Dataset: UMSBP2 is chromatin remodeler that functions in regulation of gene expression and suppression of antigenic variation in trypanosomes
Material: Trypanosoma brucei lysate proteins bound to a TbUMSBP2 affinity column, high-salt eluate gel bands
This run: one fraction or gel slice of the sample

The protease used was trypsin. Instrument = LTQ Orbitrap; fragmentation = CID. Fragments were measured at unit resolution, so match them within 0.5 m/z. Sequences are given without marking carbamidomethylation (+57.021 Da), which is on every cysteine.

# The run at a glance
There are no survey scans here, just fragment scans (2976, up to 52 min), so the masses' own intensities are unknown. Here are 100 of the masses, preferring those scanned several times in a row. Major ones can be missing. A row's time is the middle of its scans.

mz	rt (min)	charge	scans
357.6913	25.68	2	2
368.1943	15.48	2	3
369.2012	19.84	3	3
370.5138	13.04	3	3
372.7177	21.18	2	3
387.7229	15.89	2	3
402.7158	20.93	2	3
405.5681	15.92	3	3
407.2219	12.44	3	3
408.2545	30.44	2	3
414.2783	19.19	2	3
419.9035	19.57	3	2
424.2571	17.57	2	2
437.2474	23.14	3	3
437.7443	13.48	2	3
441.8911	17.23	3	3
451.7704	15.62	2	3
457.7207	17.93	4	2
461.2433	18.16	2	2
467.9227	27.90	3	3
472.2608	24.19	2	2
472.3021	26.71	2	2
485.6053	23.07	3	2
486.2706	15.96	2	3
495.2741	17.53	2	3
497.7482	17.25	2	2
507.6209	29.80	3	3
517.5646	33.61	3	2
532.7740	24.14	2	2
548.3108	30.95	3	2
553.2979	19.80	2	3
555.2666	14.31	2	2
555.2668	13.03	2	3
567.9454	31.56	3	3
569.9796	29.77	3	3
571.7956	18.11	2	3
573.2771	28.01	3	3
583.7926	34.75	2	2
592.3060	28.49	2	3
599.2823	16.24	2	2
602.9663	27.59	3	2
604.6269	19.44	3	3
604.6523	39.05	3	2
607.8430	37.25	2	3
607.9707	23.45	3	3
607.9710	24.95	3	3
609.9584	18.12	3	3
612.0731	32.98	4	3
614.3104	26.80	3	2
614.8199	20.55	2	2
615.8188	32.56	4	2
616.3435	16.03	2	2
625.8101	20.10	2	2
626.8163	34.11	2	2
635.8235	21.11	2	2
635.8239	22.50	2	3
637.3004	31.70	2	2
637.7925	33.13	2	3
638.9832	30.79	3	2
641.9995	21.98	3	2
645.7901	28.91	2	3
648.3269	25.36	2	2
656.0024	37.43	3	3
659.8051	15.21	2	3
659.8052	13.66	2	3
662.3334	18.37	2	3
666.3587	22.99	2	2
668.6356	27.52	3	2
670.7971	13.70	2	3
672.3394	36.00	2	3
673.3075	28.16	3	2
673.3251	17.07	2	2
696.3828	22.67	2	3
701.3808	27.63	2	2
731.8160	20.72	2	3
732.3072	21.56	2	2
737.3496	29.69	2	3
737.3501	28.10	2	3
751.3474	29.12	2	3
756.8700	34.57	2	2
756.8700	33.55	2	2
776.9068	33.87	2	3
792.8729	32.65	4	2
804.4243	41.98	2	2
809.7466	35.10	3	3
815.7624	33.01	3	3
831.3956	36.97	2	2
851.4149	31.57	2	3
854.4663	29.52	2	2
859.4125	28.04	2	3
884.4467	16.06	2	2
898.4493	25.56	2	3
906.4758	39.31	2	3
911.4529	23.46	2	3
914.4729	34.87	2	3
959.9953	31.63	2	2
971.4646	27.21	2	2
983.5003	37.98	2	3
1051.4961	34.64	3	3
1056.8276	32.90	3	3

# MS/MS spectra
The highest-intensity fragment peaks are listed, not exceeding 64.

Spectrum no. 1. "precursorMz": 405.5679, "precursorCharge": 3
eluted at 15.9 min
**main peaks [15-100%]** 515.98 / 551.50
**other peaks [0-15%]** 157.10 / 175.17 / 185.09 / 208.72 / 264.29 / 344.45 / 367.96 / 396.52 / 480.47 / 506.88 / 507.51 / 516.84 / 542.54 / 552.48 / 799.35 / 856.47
Marked peaks:
480.47,y7^2
515.98,y8^2
344.45,y8^3
551.50,y9^2
185.09,b2
799.35,b7
Matches:
1. IAAEREELKR: tentative, 50%
2. IAAEREEIKR: tentative, 50%
The I/L forms fit the peaks equally well.

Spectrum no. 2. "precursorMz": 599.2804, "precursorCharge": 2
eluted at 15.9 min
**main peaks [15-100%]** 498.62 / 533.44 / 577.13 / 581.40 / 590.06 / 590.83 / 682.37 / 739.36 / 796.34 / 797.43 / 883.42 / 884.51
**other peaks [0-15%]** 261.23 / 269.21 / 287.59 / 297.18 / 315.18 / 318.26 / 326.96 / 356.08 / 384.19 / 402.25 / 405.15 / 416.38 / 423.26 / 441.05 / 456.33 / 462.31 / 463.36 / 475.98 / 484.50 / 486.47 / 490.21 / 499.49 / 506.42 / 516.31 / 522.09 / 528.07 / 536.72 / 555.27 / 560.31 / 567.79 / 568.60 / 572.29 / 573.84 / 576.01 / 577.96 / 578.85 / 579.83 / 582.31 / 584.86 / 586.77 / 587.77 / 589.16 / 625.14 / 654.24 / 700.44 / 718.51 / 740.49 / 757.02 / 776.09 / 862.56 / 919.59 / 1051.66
Marked peaks:
261.23,y3
318.26,y4
405.15,y5
462.31,y6
682.37,y8
739.36,y9
796.34,y10
883.42,y11
315.18,b4
402.25,b5
516.31,b7
533.44,y13-H2O^2
297.18,b4-H2O
384.19,b5-H2O
555.27,b8-H2O
463.36,y6 iso1
740.49,y9 iso1
797.43,y10 iso1
884.51,y11 iso1
Matches:
1. GGSISGGGYGSGGGK: confident, 99%

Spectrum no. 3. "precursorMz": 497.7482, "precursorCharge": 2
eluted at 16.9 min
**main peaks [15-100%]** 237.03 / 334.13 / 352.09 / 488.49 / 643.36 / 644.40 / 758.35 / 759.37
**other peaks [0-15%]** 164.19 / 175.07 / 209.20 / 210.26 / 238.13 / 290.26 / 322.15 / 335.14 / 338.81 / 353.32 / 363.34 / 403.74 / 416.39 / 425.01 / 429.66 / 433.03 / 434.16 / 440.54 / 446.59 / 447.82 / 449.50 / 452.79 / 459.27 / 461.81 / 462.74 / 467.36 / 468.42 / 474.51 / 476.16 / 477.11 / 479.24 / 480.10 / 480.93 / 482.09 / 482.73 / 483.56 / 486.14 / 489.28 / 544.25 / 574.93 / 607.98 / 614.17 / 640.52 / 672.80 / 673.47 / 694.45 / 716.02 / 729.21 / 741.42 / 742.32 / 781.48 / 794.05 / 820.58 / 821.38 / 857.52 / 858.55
Marked peaks:
322.15,y2
459.27,y3
643.36,y5
758.35,y6
857.52,y7
237.03,b2
352.09,b3
334.13,b3-H2O
209.20,a2
488.49,precursor-H2O^2
644.40,y5 iso1
759.37,y6 iso1
858.55,y7 iso1
Matches:
1. HVDPSHFR: confident, 99%

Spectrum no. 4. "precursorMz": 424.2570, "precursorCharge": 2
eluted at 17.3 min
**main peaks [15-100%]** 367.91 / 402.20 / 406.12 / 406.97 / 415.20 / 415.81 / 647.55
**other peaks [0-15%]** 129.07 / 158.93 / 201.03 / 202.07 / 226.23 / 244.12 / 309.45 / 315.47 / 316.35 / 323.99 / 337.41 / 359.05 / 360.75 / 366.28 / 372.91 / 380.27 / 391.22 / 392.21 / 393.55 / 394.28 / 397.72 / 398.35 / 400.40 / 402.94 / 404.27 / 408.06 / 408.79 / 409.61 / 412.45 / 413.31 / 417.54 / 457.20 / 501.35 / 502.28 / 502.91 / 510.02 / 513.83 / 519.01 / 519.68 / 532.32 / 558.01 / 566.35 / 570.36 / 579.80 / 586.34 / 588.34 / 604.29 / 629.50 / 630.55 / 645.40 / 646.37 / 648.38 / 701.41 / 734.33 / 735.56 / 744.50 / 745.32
Marked peaks:
244.12,y2
391.22,y3
647.55,y5
734.33,y6
367.91,y6^2
201.03,b2
457.20,b4
604.29,b5
701.41,b6
129.07,y1-H2O
586.34,b5-H2O
415.20,precursor-H2O^2
392.21,y3 iso1
648.38,y5 iso1
Matches:
1. LSQKFPK: confident, 99%

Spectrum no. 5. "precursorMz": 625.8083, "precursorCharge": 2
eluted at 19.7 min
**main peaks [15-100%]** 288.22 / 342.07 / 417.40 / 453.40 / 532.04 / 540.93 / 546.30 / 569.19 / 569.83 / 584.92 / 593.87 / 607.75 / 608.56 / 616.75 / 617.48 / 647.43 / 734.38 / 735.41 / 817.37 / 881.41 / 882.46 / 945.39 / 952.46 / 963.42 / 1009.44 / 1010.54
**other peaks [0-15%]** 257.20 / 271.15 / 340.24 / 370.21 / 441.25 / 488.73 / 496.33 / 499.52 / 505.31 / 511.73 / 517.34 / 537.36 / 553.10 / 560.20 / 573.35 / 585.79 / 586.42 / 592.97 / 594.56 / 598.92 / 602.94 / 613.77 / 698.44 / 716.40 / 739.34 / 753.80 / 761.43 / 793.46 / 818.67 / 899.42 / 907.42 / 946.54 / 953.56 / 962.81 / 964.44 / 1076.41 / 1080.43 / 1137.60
Marked peaks:
288.22,y2
417.40,y3
546.30,y4
647.43,y5
734.38,y6
881.41,y7
441.25,y7^2
952.46,y8
1009.44,y9
505.31,y9^2
1080.43,y10
540.93,y10^2
1137.60,y11
569.19,y11^2
370.21,b5
517.34,b6
963.42,b10
1076.41,b11
716.40,y6-H2O
945.39,b10-H2O
271.15,a4 or y2-NH3
616.75,precursor-H2O^2
735.41,y6 iso1
882.46,y7 iso1
946.54,b10-H2O iso1
953.56,y8 iso1
1010.54,y9 iso1
Matches:
1. IGAGAM[Oxidation]STEEIR: confident, 99%

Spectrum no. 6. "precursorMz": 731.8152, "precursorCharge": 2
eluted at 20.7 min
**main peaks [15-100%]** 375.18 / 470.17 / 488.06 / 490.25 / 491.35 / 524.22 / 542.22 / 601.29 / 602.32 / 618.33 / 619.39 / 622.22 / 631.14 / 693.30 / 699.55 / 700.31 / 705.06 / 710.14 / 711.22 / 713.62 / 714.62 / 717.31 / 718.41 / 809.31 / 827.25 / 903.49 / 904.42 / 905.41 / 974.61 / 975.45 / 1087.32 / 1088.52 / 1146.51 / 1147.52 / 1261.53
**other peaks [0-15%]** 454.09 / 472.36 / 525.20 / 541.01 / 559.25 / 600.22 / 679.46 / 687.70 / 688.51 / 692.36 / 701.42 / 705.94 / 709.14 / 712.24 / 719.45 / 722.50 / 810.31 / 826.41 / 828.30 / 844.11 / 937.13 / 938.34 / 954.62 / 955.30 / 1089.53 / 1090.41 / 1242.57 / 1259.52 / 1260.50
Marked peaks:
619.39,y6
718.41,y7
904.42,y8
1090.41,y10
1147.52,y11
1261.53,y12
631.14,y12^2
688.51,y13^2
488.06,b5
559.25,b6
1087.32,b10
1259.52,b12
700.31,y7-H2O
470.17,b5-H2O
542.22,b6-NH3
826.41,b8-H2O
955.30,b9-NH3
1242.57,b12-NH3
719.45,y7 iso1
905.41,y8 iso1
Matches:
1. SNNGDAWVQDGN[Deamidated]GK: tentative, 55%
2. SNNGDAWVQ[Deamidated]DGNGK: doubtful, 20%
The doubt is over which residue is modified.

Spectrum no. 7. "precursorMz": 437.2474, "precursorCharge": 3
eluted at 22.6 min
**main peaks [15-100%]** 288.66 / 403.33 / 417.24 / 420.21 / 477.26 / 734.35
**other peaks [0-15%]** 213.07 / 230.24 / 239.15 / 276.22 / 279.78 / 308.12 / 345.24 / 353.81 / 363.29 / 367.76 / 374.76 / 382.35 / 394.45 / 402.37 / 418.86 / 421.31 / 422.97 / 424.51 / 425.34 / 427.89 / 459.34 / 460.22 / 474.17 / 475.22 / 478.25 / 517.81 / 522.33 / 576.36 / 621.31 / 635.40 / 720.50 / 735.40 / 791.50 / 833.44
Marked peaks:
363.29,y3
420.21,y4
477.26,y5
576.36,y6
288.66,y6^2
621.31,b6
734.35,b7
367.76,b7^2
833.44,b8
417.24,b8^2
474.17,b10^2
403.33,y4-NH3
421.31,y4 iso1
478.25,y5 iso1
735.40,b7 iso1
Matches:
1. AVHDVVLVGGSTR: confident, 99%

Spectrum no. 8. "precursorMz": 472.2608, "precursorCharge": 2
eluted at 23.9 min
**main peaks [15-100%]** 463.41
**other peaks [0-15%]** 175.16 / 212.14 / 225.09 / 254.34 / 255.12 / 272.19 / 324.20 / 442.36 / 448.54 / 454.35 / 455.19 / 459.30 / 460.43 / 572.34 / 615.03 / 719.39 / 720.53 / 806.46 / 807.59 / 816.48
Marked peaks:
175.16,y1
572.34,y5
719.39,y6
806.46,y7
225.09,b2
463.41,precursor-H2O^2
720.53,y6 iso1
807.59,y7 iso1
Matches:
1. HSFLQVGR: confident, 99%

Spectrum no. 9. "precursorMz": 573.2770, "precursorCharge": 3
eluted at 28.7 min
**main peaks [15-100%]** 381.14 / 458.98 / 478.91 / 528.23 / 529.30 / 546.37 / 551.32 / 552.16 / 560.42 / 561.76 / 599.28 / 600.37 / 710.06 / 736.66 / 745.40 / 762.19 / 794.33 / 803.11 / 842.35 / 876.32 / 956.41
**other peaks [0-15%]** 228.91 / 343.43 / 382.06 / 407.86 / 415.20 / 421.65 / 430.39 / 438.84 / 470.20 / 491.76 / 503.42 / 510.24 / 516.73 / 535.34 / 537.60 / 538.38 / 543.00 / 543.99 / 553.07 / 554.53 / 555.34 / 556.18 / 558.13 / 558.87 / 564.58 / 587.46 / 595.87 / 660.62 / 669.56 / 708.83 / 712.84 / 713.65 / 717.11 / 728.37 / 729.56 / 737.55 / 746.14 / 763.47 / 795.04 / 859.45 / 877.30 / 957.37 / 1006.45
Marked peaks:
546.37,y5
762.19,y7
876.32,y8
438.84,y8^2
516.73,y9^2
842.35,b7
421.65,b7^2
956.41,b8
478.91,b8^2
736.66,b13^2
491.76,b13^3
528.23,y5-H2O
470.20,b8-NH3^2 or b8-H2O^2
877.30,y8 iso1
957.37,b8 iso1
Matches:
1. AENEELRNTDGDKAR: fairly confident, 90%

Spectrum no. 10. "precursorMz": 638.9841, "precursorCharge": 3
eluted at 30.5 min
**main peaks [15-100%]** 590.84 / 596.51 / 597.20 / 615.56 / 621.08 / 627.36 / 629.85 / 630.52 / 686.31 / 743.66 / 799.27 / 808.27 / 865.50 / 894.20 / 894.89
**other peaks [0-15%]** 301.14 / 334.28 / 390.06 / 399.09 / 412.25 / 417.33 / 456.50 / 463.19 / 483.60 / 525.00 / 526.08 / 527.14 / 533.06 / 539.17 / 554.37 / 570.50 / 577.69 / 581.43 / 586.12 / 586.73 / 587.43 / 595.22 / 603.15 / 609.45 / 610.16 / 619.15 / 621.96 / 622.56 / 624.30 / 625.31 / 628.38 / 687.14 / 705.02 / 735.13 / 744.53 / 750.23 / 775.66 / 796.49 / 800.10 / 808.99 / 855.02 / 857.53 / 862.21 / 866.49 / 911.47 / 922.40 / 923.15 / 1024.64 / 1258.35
Marked peaks:
417.33,y3
554.37,y4
334.28,y5^2
796.49,y6
911.47,y7
1024.64,y8
581.43,y9^2
629.85,y10^2
686.31,y11^2
743.66,y12^2
808.27,y13^2
539.17,y13^3
865.50,y14^2
577.69,y14^3
894.20,y15^2
596.51,y15^3
922.40,y16^2
615.56,y16^3
301.14,b4
750.23,b14^2
412.25,b5-H2O
527.14,b6-NH3
Matches:
1. AGGDENLPHLDELHLER: confident, 99%

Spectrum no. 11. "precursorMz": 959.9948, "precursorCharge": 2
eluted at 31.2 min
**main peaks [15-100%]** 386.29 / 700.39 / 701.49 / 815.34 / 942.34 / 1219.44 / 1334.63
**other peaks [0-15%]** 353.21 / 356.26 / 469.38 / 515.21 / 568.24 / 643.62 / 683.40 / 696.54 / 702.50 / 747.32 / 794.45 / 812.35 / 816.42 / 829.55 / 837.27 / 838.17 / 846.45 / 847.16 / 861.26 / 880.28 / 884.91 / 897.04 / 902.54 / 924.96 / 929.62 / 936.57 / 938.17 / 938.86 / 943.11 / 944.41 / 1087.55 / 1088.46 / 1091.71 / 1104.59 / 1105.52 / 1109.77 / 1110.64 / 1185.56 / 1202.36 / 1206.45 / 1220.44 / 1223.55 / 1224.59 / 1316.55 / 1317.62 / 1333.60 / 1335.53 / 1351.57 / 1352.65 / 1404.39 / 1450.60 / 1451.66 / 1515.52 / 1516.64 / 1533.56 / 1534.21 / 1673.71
Marked peaks:
386.29,y3
515.21,y4
700.39,y6
815.34,y7
1109.77,y9
1223.55,y10
1351.57,y11
1450.60,y12
846.45,y14^2
356.26,b3
469.38,b4
568.24,b5
696.54,b6
1104.59,b9
1219.44,b10
1533.56,b13
683.40,y6-NH3
944.41,y8-H2O
1206.45,y10-NH3
1333.60,y11-H2O
1334.63,y11-NH3
1673.71,y14-H2O
1087.55,b9-NH3
701.49,y6 iso1
816.42,y7 iso1
1088.46,b9-NH3 iso1
1105.52,b9 iso1
1110.64,y9 iso1
1220.44,b10 iso1
1335.53,y11-NH3 iso1
1352.65,y11 iso1
1451.66,y12 iso1
Matches:
1. VQQLVQNFFN[Deamidated]GKEPNR: confident, 98%

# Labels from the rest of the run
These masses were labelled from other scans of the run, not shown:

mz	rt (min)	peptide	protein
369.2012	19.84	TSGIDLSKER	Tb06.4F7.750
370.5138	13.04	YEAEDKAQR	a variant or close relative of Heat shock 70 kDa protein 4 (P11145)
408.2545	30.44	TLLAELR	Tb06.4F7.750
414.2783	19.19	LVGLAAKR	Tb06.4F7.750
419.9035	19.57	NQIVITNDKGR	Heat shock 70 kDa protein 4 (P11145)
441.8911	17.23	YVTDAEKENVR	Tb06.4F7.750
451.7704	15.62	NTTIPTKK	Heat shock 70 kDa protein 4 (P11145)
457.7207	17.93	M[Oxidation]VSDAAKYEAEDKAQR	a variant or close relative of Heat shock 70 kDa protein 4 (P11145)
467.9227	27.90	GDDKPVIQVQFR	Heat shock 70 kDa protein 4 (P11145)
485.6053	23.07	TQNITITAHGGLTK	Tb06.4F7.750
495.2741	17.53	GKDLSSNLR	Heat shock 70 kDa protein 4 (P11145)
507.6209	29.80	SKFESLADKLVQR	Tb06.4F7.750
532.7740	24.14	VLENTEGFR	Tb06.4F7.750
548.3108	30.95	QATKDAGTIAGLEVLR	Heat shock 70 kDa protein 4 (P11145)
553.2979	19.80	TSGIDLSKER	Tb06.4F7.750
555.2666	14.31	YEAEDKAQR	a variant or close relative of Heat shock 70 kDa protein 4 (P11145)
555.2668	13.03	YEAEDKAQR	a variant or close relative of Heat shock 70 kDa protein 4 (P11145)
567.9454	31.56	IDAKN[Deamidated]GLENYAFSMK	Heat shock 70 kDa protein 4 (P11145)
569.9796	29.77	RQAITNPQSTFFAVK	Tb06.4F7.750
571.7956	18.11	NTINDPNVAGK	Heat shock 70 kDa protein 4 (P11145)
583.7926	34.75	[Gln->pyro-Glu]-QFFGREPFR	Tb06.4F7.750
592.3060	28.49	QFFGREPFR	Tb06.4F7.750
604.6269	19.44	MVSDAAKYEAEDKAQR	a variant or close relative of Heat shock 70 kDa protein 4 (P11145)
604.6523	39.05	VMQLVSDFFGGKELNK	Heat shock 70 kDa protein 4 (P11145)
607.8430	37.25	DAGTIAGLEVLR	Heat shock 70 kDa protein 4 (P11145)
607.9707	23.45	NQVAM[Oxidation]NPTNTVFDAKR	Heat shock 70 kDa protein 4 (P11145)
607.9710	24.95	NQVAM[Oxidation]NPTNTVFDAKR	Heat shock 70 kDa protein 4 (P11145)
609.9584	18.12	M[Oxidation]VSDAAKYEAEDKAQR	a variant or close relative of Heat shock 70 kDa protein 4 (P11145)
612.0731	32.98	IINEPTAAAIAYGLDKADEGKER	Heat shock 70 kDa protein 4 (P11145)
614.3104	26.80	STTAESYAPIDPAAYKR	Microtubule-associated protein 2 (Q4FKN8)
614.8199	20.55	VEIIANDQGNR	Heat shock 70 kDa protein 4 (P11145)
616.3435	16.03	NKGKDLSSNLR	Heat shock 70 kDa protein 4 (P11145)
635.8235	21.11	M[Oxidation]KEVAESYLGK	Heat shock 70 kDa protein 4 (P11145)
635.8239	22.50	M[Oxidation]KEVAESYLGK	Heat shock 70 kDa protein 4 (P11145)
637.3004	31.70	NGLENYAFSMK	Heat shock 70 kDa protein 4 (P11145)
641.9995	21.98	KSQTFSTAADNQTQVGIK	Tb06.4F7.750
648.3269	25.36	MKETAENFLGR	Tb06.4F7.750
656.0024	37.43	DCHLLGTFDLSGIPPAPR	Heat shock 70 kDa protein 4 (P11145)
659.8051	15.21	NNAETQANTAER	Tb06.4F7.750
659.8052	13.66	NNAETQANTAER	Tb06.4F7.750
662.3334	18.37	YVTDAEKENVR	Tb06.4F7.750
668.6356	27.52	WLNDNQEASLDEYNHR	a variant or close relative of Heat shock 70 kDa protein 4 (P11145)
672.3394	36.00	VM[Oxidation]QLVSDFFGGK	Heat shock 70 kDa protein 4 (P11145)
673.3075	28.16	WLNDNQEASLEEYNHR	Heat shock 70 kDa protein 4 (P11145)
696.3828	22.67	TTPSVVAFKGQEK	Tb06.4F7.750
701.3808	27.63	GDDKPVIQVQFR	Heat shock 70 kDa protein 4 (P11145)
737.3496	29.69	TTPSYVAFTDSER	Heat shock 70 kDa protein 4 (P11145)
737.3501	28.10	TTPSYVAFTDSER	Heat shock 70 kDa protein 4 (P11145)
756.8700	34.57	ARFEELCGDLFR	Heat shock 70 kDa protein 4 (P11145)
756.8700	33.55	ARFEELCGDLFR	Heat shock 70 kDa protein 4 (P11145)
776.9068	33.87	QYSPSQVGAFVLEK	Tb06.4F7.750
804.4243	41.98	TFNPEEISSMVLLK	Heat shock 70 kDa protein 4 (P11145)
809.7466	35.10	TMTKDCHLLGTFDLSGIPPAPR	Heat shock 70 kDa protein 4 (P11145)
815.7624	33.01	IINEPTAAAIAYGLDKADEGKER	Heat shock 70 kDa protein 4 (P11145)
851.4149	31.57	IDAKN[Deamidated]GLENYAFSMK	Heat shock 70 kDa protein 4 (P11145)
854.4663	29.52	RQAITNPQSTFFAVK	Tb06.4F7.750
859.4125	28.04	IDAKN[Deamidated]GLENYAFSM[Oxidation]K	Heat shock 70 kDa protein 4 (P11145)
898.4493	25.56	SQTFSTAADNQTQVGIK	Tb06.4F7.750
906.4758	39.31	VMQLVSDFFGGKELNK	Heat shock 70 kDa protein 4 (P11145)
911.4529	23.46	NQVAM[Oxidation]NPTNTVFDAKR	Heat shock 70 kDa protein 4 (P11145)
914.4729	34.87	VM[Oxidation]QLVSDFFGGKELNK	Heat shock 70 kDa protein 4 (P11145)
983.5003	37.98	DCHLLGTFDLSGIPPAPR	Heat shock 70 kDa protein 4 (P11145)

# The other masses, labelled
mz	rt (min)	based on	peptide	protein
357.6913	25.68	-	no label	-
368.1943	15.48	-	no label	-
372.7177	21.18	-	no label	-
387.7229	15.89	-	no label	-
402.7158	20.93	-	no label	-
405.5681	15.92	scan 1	IAAEREELKR (I or L uncertain)	PFRA (or a close relative)
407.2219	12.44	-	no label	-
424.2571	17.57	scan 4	LSQKFPK	ALB of Bos taurus, a contaminant
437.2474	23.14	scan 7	AVHDVVLVGGSTR	Heat shock 70 kDa protein 4 (P11145)
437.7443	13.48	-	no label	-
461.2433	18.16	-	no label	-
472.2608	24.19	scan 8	HSFLQVGR	Probable eukaryotic initiation factor 4A (Q388E8)
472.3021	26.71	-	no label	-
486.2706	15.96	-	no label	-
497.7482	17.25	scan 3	HVDPSHFR	Microtubule-associated protein 2 (Q4FKN8)
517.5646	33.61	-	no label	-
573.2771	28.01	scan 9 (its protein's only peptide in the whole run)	AENEELRNTDGDKAR	Tb07.28B13.760 (rests on one peptide)
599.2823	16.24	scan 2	GGSISGGGYGSGGGK	KRT2 of Homo sapiens (or a close relative), a contaminant
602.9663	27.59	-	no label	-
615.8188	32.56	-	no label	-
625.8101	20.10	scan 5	IGAGAM[Oxidation]STEEIR	glycine--tRNA ligase (Q383W5)
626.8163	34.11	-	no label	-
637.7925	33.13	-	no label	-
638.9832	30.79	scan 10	AGGDENLPHLDELHLER	DUF4201 domain-containing protein (Q386P9)
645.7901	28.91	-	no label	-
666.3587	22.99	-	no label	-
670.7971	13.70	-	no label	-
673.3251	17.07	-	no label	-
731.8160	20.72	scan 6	SNNGDAWVQDGN[Deamidated]GK (uncertain)	Tb06.4F7.750, if the peptide is right
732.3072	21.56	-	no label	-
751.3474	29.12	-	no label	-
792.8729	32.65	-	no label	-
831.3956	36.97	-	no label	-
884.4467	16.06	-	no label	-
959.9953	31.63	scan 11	VQQLVQNFFN[Deamidated]GKEPNR	Tb07.29K4.620
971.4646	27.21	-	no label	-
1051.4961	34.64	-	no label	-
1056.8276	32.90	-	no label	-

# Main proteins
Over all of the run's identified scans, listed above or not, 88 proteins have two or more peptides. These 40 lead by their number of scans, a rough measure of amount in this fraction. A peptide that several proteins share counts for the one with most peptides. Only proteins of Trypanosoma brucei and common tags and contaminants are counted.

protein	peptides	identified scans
Heat shock 70 kDa protein 4 (P11145)	72	353
Heat shock 70 kDa protein, mitochondrial, putative (Tb06.4F7.750, Q585X3)	62	210
69 kDa paraflagellar rod protein (PFRA, P22225)	46	81
Stress-induced protein sti1, putative (Tb05.26K5.210, Q57ZX0)	32	54
Keratin, type II cytoskeletal 1 (KRT1, P04264, Homo sapiens), a common contaminant	38	52
Albumin (ALB, P02769, Bos taurus), a common contaminant	31	47
Probable eukaryotic initiation factor 4A (Tb10.61.2130, Q388E8)	24	41
Dynamin, putative (Tb03.48K5.360, Q582Q9)	26	38
Heat shock 70 kDa protein, putative (Tb07.29K4.620, Q57VR7)	23	38
Paraflagellar rod component, putative (Tb11.01.5100, Q382I7)	21	26
glycine--tRNA ligase (Tb11.01.1400, Q383W5)	19	25
73 kDa paraflagellar rod protein (PFRC, Q26789)	17	25
Elongation factor 1-alpha 1 (TEF1, P86934)	16	24
GMP synthase (glutamine-hydrolyzing) (Tb07.43M14.550, Q57V01)	16	24
RNA helicase (Tb05.45E22.770, Q57Z07)	16	24
Keratin, type I cytoskeletal 9 (KRT9, P35527, Homo sapiens), a common contaminant	15	23
H(+)-transporting two-sector ATPase (Tb04.5E12.370, Q580D6)	15	22
Elongation factor 2 (Tb10.70.2650, Q38BE4)	17	21
Paraflagellar rod component (Tb08.30K1.530, Q57TU7)	16	19
Keratin, type I cytoskeletal 10 (KRT10, P13645, Homo sapiens), a common contaminant	15	18
DUF4201 domain-containing protein (Tb11.02.0210, Q386P9)	13	18
EF-hand domain-containing protein (Tb11.01.3960, Q382W6)	15	16
Trypanothione synthetase, putative (30M24.395, Q586P2)	14	16
glutamine--tRNA ligase (Tb09.160.3730, Q38F32)	13	16
Pyruvate, phosphate dikinase (Tb11.02.4150, Q385E1)	12	14
PX domain-containing protein (Tb07.26A24.860, Q57X66)	10	13
Trypsin (P00761, Sus scrofa), a common contaminant	4	13
Keratin, type II cytoskeletal 2 epidermal (KRT2, P35908, Homo sapiens), a common contaminant	11	12
Mitochondrial RNA binding complex 1 subunit (Tb03.30P12.70, Q57ZF2)	11	12
Glucose-regulated protein 78, putative (Tb11.02.5450, Q384Q5)	11	12
Aminopeptidase P1, putative (Tb03.30P12.1110, Q57ZA2)	11	12
Kinesin-like protein (Tb11.02.2970, Q385N8)	10	12
Ribonuclease L inhibitor, putative (Tb10.70.6290, Q38C78)	7	10
Microtubule-associated protein 2 (Tb10.v4.0052, Q4FKN8)	5	10
Histone chaperone RTT106/FACT complex subunit SPT16-like middle domain-containing protein (Tb10.61.2370, Q388G3)	7	9
Adenylosuccinate synthetase (Tb11.02.1120, Q386E7)	8	8
Elongation factor, putative (Tb11.03.0940, Q387N2)	8	8
ATP-dependent 6-phosphofructokinase (pfk, O15648)	7	7
Keratin, type II cytoskeletal 6A (KRT6A, P02538, Homo sapiens), a common contaminant	7	7
C2 domain-containing protein (Tb07.28B13.500, Q57WH0)	6	7